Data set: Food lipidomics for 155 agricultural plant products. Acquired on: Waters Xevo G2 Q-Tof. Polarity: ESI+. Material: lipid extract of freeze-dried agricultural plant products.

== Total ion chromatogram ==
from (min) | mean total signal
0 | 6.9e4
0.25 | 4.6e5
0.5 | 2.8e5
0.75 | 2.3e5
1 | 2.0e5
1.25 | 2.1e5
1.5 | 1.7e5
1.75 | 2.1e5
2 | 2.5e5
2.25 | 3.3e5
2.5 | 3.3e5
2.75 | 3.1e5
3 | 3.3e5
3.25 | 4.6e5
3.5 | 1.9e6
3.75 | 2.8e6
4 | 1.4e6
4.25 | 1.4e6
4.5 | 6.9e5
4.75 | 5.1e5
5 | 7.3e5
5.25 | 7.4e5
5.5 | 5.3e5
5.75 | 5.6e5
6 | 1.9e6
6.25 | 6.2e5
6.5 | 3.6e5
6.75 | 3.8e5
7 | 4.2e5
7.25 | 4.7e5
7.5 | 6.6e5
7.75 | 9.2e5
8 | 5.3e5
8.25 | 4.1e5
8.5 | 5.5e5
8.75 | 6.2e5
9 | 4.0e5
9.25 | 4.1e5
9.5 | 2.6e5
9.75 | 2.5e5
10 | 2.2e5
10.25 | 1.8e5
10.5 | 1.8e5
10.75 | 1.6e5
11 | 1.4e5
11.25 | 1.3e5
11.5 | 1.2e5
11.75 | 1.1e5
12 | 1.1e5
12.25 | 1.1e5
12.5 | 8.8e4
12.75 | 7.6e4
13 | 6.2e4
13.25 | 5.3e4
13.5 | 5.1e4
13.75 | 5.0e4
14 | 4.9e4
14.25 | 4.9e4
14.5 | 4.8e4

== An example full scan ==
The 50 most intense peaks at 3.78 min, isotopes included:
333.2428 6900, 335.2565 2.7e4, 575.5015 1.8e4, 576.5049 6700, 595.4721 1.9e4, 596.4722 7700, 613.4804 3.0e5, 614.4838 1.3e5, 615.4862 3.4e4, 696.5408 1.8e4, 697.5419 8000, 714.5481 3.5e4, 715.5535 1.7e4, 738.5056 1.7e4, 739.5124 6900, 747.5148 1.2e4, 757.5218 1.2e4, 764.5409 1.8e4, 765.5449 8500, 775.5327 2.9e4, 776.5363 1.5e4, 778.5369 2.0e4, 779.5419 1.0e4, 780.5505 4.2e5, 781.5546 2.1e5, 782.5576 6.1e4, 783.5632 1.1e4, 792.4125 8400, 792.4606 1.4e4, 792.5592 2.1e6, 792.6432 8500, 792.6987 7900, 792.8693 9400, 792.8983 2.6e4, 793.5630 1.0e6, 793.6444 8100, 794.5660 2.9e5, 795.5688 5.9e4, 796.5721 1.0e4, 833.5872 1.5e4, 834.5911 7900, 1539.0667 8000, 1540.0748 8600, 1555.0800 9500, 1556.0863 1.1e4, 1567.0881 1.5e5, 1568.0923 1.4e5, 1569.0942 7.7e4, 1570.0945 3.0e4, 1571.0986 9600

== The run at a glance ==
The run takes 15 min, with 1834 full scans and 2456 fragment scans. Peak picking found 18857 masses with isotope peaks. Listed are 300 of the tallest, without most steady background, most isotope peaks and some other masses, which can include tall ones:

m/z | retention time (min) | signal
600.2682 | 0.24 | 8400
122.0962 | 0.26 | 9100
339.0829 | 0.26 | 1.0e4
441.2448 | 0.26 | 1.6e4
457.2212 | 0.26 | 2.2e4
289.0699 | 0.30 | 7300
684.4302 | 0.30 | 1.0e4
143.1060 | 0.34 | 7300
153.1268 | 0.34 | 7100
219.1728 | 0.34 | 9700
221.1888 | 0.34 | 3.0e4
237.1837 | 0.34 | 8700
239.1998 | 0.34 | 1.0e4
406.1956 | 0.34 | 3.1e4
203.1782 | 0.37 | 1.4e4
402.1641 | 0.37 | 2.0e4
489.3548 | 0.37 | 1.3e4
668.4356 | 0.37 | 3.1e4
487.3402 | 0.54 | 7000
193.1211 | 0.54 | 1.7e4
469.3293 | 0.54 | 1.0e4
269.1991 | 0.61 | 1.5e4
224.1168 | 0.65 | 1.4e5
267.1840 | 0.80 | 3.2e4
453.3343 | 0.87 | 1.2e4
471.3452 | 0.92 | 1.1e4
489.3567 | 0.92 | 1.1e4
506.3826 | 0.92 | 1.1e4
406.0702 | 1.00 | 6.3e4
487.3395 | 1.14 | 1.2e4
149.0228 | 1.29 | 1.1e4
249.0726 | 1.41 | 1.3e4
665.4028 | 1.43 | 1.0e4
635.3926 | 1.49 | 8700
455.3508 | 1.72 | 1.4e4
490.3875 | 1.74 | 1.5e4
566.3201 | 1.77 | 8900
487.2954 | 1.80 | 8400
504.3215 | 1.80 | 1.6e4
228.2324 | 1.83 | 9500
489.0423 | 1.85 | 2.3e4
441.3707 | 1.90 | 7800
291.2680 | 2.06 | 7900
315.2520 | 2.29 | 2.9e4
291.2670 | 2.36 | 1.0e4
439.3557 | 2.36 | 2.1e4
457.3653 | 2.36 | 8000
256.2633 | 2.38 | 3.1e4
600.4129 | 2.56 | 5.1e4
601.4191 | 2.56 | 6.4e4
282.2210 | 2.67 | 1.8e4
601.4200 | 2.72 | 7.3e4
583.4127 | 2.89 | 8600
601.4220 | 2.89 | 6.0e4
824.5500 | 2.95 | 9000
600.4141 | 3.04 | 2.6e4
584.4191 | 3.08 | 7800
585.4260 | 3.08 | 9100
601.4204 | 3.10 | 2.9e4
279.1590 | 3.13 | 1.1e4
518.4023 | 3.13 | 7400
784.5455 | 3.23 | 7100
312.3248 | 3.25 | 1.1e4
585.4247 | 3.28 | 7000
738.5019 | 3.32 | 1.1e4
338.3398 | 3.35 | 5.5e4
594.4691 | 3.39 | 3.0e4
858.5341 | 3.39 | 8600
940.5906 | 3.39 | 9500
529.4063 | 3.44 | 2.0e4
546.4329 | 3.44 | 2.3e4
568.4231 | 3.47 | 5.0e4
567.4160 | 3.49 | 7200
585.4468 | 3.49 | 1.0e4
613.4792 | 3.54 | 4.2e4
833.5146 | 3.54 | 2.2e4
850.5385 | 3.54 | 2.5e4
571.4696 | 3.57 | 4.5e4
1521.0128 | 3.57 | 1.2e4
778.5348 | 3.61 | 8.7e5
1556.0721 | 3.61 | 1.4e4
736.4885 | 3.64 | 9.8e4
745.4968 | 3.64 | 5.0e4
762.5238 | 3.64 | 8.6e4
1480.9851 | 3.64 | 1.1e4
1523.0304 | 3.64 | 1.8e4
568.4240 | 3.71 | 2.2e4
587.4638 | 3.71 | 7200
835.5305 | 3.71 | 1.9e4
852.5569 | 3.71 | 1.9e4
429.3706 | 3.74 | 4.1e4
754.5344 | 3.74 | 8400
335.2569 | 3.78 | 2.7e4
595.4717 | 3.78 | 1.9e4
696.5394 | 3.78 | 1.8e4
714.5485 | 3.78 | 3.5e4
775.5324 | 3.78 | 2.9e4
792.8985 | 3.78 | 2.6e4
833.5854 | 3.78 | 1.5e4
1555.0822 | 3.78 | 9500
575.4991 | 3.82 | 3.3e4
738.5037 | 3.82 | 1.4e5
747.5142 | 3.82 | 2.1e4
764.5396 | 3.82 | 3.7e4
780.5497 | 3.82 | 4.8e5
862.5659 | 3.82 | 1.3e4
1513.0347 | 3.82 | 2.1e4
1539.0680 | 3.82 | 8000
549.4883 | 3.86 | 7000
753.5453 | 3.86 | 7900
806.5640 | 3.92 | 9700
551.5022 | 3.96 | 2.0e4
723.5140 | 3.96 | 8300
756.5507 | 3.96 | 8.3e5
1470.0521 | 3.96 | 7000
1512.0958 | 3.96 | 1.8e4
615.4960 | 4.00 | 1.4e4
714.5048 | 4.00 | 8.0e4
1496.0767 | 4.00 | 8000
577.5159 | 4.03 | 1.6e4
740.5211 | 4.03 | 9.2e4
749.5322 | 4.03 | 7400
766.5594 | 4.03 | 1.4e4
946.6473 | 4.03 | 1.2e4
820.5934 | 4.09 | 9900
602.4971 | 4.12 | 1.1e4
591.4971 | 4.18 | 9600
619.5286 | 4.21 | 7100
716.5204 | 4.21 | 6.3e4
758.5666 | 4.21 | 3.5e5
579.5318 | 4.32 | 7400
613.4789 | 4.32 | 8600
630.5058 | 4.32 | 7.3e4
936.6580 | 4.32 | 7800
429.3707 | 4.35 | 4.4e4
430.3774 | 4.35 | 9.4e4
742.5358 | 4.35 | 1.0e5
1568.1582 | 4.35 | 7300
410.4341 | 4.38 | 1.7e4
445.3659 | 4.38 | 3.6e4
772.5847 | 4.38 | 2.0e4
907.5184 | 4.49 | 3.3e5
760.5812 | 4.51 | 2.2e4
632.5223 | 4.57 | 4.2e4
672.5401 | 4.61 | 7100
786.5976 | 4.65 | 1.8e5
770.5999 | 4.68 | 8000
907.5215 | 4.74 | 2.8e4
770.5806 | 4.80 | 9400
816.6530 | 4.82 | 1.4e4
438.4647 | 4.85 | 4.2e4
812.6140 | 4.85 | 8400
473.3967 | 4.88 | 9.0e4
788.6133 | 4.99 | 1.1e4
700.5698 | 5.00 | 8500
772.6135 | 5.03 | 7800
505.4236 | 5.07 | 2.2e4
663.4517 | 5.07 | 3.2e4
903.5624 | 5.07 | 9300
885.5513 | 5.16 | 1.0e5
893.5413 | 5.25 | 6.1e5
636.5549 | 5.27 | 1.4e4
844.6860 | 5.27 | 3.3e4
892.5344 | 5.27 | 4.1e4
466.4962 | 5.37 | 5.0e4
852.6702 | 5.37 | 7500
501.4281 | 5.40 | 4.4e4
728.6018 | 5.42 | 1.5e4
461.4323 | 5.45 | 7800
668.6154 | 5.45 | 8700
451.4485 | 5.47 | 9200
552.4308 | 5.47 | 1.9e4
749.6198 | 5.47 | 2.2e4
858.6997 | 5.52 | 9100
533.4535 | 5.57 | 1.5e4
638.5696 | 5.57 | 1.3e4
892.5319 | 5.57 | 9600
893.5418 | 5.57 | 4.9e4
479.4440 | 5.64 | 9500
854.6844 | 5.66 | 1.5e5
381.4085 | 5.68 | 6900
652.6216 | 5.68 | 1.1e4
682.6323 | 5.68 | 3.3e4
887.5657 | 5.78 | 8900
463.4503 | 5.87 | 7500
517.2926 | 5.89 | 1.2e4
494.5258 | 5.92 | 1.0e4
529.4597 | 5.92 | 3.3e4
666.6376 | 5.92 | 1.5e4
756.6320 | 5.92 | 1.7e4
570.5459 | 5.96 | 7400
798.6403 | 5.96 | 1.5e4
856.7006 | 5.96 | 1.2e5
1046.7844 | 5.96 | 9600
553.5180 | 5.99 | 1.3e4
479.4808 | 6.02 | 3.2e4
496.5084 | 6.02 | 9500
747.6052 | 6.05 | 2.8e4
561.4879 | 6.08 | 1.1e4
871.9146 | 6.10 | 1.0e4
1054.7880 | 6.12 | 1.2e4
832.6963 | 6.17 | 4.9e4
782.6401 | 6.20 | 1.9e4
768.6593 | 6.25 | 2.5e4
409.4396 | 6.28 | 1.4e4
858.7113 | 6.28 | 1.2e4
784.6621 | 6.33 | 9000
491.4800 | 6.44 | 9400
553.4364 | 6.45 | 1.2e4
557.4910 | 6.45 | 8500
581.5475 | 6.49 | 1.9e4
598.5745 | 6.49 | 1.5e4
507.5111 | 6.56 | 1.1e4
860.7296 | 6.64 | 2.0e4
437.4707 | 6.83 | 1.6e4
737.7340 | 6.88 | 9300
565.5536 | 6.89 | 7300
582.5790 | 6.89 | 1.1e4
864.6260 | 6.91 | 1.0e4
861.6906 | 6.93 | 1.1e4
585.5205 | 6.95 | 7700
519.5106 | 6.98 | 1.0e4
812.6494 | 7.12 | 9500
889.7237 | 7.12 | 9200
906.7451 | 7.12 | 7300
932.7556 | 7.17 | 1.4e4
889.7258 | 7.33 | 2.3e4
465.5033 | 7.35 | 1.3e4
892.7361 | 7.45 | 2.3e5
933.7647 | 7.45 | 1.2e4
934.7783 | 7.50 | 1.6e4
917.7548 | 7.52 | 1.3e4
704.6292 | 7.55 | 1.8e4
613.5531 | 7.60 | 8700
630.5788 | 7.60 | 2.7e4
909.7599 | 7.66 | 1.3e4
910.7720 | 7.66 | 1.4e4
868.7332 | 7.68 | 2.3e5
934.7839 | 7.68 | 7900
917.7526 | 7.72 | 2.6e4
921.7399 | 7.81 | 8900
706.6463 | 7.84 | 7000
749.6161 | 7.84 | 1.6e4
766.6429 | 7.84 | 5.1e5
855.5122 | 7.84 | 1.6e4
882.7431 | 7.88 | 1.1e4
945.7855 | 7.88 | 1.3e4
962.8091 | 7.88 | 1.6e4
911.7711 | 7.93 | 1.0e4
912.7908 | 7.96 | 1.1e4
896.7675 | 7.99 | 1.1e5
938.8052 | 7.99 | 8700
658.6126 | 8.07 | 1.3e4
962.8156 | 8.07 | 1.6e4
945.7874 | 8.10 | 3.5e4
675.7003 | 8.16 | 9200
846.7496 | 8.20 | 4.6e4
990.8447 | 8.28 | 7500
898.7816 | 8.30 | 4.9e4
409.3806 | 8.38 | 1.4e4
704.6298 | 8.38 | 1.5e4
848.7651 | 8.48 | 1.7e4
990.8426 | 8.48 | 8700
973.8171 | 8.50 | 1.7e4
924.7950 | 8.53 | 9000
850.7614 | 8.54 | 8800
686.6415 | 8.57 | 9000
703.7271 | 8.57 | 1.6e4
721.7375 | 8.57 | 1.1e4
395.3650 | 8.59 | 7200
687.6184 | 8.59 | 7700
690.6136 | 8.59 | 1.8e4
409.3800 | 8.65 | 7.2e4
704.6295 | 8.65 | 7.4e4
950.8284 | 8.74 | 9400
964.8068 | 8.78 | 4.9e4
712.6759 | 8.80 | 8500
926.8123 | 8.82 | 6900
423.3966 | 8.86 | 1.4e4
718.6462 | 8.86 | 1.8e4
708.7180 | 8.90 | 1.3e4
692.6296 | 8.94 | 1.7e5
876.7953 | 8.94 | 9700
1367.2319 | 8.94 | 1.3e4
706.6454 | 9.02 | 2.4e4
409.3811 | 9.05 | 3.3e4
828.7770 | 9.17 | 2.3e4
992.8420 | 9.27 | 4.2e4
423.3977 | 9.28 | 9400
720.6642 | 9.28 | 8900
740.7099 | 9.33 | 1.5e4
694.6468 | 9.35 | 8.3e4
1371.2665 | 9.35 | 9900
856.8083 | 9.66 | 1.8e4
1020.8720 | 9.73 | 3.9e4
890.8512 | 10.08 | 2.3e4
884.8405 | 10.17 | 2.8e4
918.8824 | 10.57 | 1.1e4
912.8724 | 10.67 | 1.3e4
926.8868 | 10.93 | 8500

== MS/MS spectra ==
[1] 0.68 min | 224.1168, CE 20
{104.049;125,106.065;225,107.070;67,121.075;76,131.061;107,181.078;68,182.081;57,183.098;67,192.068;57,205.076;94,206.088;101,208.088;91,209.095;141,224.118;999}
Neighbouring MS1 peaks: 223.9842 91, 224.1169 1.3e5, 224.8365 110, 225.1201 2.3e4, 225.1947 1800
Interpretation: Level 3: C14H13N3 | [M+H]+ | Mepanipyrim or isomer | CC#Cc1cc(C)nc(Nc2ccccc2)n1. (Organoheterocyclic compounds > Diazines)

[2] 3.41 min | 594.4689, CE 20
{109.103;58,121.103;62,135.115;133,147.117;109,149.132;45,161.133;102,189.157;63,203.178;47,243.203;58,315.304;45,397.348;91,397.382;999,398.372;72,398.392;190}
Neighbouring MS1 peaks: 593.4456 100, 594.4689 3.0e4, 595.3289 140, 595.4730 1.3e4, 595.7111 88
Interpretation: Assigned product ions: 397.382 C29H49+, 135.115 C10H15+. Daucosterol, CCC(CCC(C)C1CCC2C3CC=C4CC(OC5OC(CO)C(O)C(O)C5O)CCC4(C)C3CCC12C)C(C)C or a close isomer (C35H60O6, [M+NH4]+).
Structure candidates for C35H60O6 [M+NH4]+, most likely first:
- Daucosterol, CCC(CCC(C)C1CCC2C3CC=C4CC(OC5OC(CO)C(O)C(O)C5O)CCC4(C)C3CCC12C)C(C)C (0.45)
- CCC(CCC(C)C1CCC2C3CC=C4C(OC5OC(CO)C(O)C(O)C5O)CCCC4(C)C3CCC12C)C(C)C (0.09)
- CCC(CCC(C)C1CCC2CC3CC=C4C(OC5OC(CO)C(O)C(O)C5O)CCCC4(C)C3CC21C)C(C)C (0.08)
- CCC(CCC(C)C1CCC2C3CC=C4CC(OC5OC(OC)C(O)C(O)C5O)CCC4(C)C3CCC12C)C(C)C (0.04)
- CCC(CCC(C)C1CCC2C3CC=C4CC(OC5C(O)C(O)OC(CO)C5O)CCC4(C)C3CCC12C)C(C)C (0.04)
- something else (0.30)

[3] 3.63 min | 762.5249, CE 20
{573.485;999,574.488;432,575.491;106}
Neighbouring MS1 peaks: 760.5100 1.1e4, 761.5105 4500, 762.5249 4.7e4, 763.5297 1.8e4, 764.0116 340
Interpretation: Level 3: PG 34:3 | C40H73O10P | [M+NH4]+.

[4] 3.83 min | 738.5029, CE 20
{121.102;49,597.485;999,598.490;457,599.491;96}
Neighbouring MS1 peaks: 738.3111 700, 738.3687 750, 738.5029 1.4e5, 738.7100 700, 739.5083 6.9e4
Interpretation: phosphatidylethanolamine; PE 36:5; C41H72NO8P; [M+H]+.

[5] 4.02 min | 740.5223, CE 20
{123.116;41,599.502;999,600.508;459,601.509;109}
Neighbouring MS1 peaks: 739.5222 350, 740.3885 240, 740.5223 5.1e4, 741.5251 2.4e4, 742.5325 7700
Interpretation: PE 36:4, C41H74NO8P, [M+H]+; phosphatidylethanolamine by its class-specific fragments.

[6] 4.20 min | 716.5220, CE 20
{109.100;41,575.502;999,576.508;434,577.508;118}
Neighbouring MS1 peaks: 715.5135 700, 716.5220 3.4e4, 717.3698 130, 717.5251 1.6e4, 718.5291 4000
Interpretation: Assigned product ions: 575.502 C37H67O4+, 109.100 C8H13+. Lipid: PE 34:2 (C39H74NO8P, [M+H]+).

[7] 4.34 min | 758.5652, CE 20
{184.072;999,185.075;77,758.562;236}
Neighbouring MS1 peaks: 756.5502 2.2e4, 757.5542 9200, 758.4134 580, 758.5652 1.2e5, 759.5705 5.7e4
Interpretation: Fragments are those of a phosphatidylcholine. Mass fits PC 34:2, C42H80NO8P, as [M+H]+.

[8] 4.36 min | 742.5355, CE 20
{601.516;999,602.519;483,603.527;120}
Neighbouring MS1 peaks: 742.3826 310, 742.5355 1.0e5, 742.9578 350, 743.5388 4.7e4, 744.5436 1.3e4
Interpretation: Lipid: PE 36:3 (C41H76NO8P, [M+H]+). Only the total of carbons and double bonds is known.

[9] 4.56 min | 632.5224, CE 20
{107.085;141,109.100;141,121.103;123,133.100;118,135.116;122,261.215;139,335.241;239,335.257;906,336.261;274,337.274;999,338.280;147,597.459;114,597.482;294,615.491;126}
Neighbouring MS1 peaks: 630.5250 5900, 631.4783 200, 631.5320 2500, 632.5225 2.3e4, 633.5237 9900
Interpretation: DG 18:2_18:3, C39H66O5, [M+NH4]+; diacylglycerol by its class-specific fragments.

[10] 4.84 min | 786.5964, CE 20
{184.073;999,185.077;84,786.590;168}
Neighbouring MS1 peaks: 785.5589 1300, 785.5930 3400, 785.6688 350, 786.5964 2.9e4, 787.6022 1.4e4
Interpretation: Level 3: PC 36:2 | C44H84NO8P | [M+H]+.

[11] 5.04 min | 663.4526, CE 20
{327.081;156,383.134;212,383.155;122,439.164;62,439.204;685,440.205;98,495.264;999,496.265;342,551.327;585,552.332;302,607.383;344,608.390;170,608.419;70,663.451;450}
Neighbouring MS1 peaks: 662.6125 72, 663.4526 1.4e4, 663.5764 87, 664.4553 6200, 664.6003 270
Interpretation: [M+H]+, C42H63O4P, CC(C)(C)c1ccc(OP(=O)(Oc2ccc(C(C)(C)C)cc2C(C)(C)C)Oc2ccc(C(C)(C)C)cc2C(C)(C)C)c(C(C)(C)C)c1, Tris(2,4-di-tert-butylphenyl)phosphate [level 2]. Belongs to Organic phosphoric acids and derivatives.

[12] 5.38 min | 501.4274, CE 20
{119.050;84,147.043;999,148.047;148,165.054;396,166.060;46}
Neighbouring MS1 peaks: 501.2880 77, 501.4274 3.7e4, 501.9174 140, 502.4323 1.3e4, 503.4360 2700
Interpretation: Assigned product ions: 165.054 C9H9O3+, 147.043 C9H7O2+. Likely tetracosyl 3-(4-hydroxyphenyl)prop-2-enoate, CCCCCCCCCCCCCCCCCCCCCCCCOC(=O)C=Cc1ccc(O)cc1 or a close isomer (C33H56O3, [M+H]+). Class: Cinnamic acids and derivatives.

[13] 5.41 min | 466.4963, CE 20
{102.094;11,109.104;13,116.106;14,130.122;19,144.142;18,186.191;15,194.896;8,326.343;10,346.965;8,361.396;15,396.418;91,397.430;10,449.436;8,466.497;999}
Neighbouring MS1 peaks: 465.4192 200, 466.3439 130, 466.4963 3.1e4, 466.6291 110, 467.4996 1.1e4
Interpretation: Likely N-pentylhexacosanamide, CCCCCCCCCCCCCCCCCCCCCCCCCC(=O)NCCCCC or a close isomer (C31H63NO, [M+H]+).

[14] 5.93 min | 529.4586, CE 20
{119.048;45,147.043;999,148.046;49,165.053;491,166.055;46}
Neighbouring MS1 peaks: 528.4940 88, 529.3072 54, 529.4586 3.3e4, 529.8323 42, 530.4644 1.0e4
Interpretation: [M+H]+ of C35H60O3; a weak lead is hexacosyl (E)-3-(4-hydroxyphenyl)prop-2-enoate, CCCCCCCCCCCCCCCCCCCCCCCCCCOC(=O)C=Cc1ccc(O)cc1 or something close to it. Class: Cinnamic acids and derivatives.

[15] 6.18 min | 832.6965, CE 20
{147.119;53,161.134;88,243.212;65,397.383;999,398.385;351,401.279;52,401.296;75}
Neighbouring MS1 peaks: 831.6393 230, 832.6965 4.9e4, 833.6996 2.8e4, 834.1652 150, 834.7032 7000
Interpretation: Assigned product ions: 397.383 C29H49+, 161.134 C12H17+. Level 2: Sitoindoside I | C51H90O7 | [M+NH4]+ | CCCCCCCCCCCCCCCC(=O)OCC1OC(OC2CCC3(C)C(=CCC4C3CCC3(C)C(C(C)CCC(CC)C(C)C)CCC43)C2)C(O)C(O)C1O The spectrum does not place double bonds or branches. Compound class: Lipids and lipid-like molecules > Steroids and steroid derivatives.

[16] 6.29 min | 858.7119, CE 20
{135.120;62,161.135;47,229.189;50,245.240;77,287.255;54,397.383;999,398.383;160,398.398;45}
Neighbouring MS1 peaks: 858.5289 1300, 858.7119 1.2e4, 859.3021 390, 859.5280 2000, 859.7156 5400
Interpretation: Assigned ions: 398.398 C25H52NO2+, 397.383 C29H49+, 287.255 C17H35O3+. Likely Sitoindoside II, CCCCCCCCC=CCCCCCCCC(=O)OCC1OC(OC2CCC3(C)C(=CCC4C3CCC3(C)C(C(C)CCC(CC)C(C)C)CCC43)C2)C(O)C(O)C1O or a close isomer (C53H92O7, [M+NH4]+). Class: Steroids and steroid derivatives.
Structure candidates for C53H92O7 [M+NH4]+, most likely first:
- Sitoindoside II, CCCCCCCCC=CCCCCCCCC(=O)OCC1OC(OC2CCC3(C)C(=CCC4C3CCC3(C)C(C(C)CCC(CC)C(C)C)CCC43)C2)C(O)C(O)C1O (0.35)
- CCCCCCCCCC=CCCCCCCCC(=O)OCC1OC(OC2CCC3(C)C(=CCC4C3CCC3(C)C(C(C)CCC(C)C(C)C)CCC43)C2)C(O)C(O)C1O (0.06)
- CCCCCCCCCCCCCCCCCCC(=O)OCC1OC(OC2CCC3(C)C(=CCC4C3CCC3(C)C(C(C)C=CC(C)C(C)C)CCC43)C2)C(O)C(O)C1O (0.04)
- something else (0.55)

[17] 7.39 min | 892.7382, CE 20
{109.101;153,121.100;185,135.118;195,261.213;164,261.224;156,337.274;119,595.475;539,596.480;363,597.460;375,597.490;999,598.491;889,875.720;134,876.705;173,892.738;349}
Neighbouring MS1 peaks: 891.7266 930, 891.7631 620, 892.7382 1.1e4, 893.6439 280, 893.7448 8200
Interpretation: [M+NH4]+ of TG 54:8, C57H94O6 (rule-based lipid annotation).

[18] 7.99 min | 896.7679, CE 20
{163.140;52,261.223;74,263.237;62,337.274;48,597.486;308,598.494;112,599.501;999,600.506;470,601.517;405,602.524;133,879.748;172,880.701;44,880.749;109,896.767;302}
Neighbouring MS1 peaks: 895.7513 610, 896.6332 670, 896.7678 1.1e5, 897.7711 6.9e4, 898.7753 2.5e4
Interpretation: Assigned product ions: 601.517 C39H69O4+, 599.501 C39H67O4+, 597.486 C39H65O4+. Level 3: TG 54:6 | C57H98O6 | [M+NH4]+.

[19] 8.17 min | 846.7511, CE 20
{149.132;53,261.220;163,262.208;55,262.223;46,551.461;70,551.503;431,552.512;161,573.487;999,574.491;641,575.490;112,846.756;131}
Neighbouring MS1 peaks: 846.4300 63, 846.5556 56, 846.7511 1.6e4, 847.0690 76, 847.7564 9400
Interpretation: [M+NH4]+ of TG 50:3, C53H96O6 (rule-based lipid annotation).

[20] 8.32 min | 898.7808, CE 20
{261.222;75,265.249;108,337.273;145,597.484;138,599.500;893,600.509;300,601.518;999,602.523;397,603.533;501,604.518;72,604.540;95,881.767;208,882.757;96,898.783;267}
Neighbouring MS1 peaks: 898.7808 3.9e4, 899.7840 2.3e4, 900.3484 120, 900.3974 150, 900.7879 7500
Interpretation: Lipid: TG 54:5 (C57H100O6, [M+NH4]+).

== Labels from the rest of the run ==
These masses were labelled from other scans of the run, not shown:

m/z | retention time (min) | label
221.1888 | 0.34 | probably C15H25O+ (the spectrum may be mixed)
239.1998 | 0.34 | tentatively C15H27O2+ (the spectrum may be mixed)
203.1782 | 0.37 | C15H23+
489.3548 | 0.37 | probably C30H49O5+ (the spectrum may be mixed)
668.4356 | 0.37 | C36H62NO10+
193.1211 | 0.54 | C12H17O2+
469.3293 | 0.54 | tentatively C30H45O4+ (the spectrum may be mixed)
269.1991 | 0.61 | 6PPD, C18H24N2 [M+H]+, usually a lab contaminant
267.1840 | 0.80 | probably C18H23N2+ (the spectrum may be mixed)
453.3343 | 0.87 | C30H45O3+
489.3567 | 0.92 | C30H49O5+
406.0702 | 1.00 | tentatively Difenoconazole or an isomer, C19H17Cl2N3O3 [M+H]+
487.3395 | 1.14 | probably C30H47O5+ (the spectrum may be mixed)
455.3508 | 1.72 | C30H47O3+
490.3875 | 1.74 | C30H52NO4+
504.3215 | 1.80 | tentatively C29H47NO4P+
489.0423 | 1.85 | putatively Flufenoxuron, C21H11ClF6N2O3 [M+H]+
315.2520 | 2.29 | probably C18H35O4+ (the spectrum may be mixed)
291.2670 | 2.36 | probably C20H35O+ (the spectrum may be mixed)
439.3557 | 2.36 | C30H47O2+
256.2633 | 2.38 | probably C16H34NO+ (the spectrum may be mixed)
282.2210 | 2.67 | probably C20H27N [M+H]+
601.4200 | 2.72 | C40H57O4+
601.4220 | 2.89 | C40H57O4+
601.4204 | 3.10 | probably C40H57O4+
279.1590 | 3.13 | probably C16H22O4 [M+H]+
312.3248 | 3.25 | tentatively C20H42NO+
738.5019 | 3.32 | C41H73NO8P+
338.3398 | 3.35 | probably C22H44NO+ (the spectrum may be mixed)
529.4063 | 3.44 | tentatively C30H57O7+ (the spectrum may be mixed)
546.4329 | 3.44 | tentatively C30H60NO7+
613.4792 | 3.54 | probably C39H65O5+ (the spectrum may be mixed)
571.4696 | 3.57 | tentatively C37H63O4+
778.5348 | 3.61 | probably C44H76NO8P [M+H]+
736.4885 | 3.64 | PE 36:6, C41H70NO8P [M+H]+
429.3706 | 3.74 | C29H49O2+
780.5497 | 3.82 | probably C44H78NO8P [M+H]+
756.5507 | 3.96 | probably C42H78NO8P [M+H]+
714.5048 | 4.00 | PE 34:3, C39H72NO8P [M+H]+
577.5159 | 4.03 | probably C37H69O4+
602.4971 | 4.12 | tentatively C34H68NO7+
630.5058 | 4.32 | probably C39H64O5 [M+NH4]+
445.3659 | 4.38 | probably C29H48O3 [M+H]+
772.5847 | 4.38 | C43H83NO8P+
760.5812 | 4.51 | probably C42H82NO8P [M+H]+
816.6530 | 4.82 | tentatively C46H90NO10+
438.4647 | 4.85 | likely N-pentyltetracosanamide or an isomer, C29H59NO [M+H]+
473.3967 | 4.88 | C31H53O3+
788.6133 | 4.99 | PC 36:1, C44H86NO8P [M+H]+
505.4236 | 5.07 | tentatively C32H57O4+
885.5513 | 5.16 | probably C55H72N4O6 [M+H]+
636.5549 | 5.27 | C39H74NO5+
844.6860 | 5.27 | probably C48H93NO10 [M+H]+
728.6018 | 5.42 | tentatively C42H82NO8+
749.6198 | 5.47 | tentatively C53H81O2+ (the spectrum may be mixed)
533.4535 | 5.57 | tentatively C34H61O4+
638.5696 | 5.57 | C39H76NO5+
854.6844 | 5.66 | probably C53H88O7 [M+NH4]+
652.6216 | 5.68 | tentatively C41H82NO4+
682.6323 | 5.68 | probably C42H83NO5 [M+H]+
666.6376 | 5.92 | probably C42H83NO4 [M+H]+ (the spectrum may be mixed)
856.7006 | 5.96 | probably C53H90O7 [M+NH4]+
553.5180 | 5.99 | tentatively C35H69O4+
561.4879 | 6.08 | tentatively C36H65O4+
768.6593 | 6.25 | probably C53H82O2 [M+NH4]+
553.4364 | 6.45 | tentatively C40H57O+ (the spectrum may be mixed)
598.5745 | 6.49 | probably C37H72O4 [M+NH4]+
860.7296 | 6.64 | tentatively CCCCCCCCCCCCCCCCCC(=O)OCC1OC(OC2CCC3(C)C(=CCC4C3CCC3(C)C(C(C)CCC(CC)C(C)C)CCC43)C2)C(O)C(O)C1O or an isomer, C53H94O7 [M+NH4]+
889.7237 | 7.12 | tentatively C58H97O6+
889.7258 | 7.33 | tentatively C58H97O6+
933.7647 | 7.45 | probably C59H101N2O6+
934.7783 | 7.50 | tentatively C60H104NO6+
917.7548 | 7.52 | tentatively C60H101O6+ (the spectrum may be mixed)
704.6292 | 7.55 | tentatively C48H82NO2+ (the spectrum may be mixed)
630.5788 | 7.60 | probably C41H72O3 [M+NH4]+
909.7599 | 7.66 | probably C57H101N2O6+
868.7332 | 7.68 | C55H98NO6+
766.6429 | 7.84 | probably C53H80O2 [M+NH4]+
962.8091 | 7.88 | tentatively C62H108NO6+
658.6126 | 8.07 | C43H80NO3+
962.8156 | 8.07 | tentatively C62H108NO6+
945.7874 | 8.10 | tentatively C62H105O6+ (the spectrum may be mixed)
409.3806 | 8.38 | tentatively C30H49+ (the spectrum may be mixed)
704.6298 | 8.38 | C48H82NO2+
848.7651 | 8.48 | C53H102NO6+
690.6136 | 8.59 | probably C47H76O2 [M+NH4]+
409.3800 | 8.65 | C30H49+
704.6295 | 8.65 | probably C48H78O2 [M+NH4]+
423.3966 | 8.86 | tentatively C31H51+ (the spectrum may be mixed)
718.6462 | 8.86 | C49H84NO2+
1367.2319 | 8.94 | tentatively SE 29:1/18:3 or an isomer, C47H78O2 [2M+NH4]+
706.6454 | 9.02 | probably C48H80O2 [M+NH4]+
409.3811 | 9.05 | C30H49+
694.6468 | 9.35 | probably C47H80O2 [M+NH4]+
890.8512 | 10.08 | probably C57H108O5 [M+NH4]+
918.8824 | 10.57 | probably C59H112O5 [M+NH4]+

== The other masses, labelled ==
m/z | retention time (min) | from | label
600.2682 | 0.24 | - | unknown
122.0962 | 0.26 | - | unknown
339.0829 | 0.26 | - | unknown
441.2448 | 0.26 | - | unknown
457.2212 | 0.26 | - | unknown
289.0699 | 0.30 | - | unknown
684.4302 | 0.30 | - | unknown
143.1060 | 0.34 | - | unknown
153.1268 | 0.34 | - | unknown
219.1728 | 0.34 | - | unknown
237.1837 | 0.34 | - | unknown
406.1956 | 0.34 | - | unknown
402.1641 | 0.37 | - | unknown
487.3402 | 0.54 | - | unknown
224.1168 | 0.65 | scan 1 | tentatively Mepanipyrim or an isomer, C14H13N3 [M+H]+
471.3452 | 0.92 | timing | probably [M+H-H2O]+ of the molecule that gives 489.3567 (C30H48O5)
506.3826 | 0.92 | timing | probably [M+NH4]+ of the molecule that gives 489.3567 (C30H48O5)
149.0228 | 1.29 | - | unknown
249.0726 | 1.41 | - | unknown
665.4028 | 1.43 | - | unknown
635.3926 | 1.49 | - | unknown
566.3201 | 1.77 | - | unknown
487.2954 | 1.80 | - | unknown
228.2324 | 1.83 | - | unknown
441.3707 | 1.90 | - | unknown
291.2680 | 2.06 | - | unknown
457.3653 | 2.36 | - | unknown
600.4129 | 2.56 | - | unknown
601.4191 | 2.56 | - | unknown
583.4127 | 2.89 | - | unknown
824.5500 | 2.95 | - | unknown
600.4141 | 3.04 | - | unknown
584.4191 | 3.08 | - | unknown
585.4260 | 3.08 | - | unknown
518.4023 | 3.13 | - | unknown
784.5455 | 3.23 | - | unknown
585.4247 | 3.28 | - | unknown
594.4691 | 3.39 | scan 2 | Daucosterol or an isomer, C35H60O6 [M+NH4]+
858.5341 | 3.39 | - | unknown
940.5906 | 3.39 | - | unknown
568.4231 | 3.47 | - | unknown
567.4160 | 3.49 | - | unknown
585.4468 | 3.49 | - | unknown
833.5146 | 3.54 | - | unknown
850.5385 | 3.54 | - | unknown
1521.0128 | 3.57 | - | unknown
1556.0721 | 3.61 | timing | probably [2M+H]+ of the molecule that gives 778.5348 (C44H76NO8P)
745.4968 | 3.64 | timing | probably [M+H]+ of the molecule that gives 762.5238 (PG 34:3 or its isomer BMP)
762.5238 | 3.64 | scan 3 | PG 34:3 or its isomer BMP, C40H73O10P [M+NH4]+
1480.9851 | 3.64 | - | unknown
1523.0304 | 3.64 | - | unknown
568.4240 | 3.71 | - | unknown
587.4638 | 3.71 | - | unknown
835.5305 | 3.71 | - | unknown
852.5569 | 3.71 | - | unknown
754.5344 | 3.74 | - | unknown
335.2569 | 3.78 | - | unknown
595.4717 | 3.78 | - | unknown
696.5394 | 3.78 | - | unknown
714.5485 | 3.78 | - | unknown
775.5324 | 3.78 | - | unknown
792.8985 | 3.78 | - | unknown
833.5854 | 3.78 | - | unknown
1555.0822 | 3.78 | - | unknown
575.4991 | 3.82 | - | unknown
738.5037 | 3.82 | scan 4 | PE 36:5, C41H72NO8P [M+H]+
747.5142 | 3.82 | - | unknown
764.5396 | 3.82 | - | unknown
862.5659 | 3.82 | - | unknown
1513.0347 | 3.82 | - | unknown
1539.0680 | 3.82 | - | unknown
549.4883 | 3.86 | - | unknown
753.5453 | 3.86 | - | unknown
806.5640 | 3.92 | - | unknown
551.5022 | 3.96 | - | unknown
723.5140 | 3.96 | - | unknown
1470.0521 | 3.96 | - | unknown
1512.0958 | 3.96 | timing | probably [2M+H]+ of the molecule that gives 756.5507 (C42H78NO8P)
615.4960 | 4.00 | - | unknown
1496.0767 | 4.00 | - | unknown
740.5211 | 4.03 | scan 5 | PE 36:4, C41H74NO8P [M+H]+
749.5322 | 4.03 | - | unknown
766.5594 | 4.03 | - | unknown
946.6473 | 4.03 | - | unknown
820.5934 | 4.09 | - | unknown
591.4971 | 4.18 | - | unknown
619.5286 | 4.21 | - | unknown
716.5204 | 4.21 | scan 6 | PE 34:2, C39H74NO8P [M+H]+
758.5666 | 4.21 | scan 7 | PC 34:2, C42H80NO8P [M+H]+
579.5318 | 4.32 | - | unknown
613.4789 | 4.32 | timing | probably [M+H]+ of the molecule that gives 630.5058 (C39H64O5)
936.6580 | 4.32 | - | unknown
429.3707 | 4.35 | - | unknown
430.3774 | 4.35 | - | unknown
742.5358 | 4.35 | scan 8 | PE 36:3, C41H76NO8P [M+H]+
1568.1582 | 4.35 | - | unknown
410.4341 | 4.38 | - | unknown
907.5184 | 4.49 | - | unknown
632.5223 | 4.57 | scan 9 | DG 18:2_18:3, C39H66O5 [M+NH4]+
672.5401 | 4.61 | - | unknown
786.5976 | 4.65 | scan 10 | PC 36:2, C44H84NO8P [M+H]+
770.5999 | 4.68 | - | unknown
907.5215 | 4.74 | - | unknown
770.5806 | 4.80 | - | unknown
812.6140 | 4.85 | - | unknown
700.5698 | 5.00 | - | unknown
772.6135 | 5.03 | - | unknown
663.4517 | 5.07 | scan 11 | putatively Tris(2,4-di-tert-butylphenyl)phosphate, C42H63O4P [M+H]+, usually a lab contaminant
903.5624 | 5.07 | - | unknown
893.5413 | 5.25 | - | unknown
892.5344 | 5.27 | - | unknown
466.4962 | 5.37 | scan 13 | likely N-pentylhexacosanamide or an isomer, C31H63NO [M+H]+
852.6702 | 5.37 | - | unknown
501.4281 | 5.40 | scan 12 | likely tetracosyl 3-(4-hydroxyphenyl)prop-2-enoate or an isomer, C33H56O3 [M+H]+
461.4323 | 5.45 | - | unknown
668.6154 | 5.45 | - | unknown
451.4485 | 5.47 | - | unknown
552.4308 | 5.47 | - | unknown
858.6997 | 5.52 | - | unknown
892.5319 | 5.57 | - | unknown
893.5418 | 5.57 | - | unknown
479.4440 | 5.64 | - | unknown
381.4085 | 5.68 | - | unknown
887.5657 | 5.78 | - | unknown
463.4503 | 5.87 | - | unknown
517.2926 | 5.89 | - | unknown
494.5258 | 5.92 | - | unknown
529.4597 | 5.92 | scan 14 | tentatively hexacosyl (E)-3-(4-hydroxyphenyl)prop-2-enoate or an isomer, C35H60O3 [M+H]+
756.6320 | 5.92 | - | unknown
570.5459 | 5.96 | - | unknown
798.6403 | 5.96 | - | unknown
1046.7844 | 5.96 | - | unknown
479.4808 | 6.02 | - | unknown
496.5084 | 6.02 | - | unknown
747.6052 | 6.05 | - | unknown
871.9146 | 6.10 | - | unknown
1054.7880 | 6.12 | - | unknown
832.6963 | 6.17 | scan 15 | putatively Sitoindoside I or an isomer, C51H90O7 [M+NH4]+
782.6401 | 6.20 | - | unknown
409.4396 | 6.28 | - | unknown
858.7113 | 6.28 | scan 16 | likely Sitoindoside II or an isomer, C53H92O7 [M+NH4]+
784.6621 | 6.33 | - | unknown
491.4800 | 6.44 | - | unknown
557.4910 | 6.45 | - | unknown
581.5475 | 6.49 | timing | probably [M+H]+ of the molecule that gives 598.5745 (C37H72O4)
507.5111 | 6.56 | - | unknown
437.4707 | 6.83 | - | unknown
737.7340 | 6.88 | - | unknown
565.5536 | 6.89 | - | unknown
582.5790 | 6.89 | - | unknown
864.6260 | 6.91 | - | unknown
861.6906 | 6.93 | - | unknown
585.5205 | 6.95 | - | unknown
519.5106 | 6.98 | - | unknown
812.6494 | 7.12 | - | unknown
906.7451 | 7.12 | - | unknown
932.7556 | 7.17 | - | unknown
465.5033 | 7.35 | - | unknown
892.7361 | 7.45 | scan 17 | TG 54:8, C57H94O6 [M+NH4]+
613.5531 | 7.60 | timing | probably [M+H]+ of the molecule that gives 630.5788 (C41H72O3)
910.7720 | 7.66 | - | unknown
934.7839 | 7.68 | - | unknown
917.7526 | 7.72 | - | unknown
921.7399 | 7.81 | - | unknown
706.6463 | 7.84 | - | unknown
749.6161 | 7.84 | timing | probably [M+H]+ of the molecule that gives 766.6429 (C53H80O2)
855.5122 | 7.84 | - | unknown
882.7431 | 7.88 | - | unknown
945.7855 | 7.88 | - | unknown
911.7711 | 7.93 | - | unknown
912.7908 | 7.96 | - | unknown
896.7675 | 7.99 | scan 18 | TG 54:6, C57H98O6 [M+NH4]+
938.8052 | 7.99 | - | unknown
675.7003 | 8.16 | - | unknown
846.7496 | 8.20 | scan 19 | TG 50:3, C53H96O6 [M+NH4]+
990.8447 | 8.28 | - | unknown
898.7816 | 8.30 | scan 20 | TG 54:5, C57H100O6 [M+NH4]+
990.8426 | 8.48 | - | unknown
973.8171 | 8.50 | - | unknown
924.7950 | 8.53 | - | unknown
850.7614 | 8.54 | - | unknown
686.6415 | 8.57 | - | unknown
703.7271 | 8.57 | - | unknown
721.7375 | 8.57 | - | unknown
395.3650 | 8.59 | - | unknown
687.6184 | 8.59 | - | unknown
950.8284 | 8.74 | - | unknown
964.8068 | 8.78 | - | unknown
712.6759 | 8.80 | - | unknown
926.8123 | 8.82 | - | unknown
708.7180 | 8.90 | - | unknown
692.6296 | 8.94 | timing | probably [M+NH4]+ of the molecule that gives 1367.2319 (tentatively SE 29:1/18:3 or an isomer)
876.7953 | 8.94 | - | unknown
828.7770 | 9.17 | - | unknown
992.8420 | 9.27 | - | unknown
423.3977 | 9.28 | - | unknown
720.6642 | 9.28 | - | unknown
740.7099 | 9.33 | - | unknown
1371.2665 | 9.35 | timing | probably [2M+NH4]+ of the molecule that gives 694.6468 (C47H80O2)
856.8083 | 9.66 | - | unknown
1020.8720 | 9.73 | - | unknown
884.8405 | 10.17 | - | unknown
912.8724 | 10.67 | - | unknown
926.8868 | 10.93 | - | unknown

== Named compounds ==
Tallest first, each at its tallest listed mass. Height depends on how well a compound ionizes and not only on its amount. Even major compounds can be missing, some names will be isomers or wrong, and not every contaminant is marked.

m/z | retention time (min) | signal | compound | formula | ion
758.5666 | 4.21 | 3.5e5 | PC 34:2 | C42H80NO8P | [M+H]+
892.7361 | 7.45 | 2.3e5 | TG 54:8 | C57H94O6 | [M+NH4]+
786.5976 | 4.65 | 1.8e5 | PC 36:2 | C44H84NO8P | [M+H]+
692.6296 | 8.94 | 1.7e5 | tentatively SE 29:1/18:3 or an isomer | C47H78O2 | probably [M+NH4]+
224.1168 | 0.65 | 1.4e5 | tentatively Mepanipyrim or an isomer | C14H13N3 | [M+H]+
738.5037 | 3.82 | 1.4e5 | PE 36:5 | C41H72NO8P | [M+H]+
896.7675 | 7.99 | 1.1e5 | TG 54:6 | C57H98O6 | [M+NH4]+
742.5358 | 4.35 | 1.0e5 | PE 36:3 | C41H76NO8P | [M+H]+
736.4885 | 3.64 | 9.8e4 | PE 36:6 | C41H70NO8P | [M+H]+
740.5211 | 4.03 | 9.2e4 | PE 36:4 | C41H74NO8P | [M+H]+
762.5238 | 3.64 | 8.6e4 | PG 34:3 or its isomer BMP | C40H73O10P | [M+NH4]+
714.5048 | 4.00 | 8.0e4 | PE 34:3 | C39H72NO8P | [M+H]+
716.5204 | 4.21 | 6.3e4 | PE 34:2 | C39H74NO8P | [M+H]+
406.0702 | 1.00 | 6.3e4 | tentatively Difenoconazole or an isomer | C19H17Cl2N3O3 | [M+H]+
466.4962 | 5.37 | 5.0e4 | likely N-pentylhexacosanamide or an isomer | C31H63NO | [M+H]+
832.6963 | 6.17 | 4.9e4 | putatively Sitoindoside I or an isomer | C51H90O7 | [M+NH4]+
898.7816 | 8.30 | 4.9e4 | TG 54:5 | C57H100O6 | [M+NH4]+
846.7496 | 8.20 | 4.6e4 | TG 50:3 | C53H96O6 | [M+NH4]+
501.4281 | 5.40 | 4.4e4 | likely tetracosyl 3-(4-hydroxyphenyl)prop-2-enoate or an isomer | C33H56O3 | [M+H]+
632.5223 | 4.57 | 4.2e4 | DG 18:2_18:3 | C39H66O5 | [M+NH4]+
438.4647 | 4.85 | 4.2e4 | likely N-pentyltetracosanamide or an isomer | C29H59NO | [M+H]+
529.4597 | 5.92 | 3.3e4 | tentatively hexacosyl (E)-3-(4-hydroxyphenyl)prop-2-enoate or an isomer | C35H60O3 | [M+H]+
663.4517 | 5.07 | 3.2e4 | putatively Tris(2,4-di-tert-butylphenyl)phosphate, usually a lab contaminant | C42H63O4P | [M+H]+
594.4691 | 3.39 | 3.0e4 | Daucosterol or an isomer | C35H60O6 | [M+NH4]+
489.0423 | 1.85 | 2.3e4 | putatively Flufenoxuron | C21H11ClF6N2O3 | [M+H]+
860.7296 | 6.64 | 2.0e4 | tentatively CCCCCCCCCCCCCCCCCC(=O)OCC1OC(OC2CCC3(C)C(=CCC4C3CCC3(C)C(C(C)CCC(CC)C(C)C)CCC43)C2)C(O)C(O)C1O or an isomer | C53H94O7 | [M+NH4]+
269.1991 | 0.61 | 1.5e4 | 6PPD, usually a lab contaminant | C18H24N2 | [M+H]+
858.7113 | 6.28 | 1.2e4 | likely Sitoindoside II or an isomer | C53H92O7 | [M+NH4]+
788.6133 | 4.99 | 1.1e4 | PC 36:1 | C44H86NO8P | [M+H]+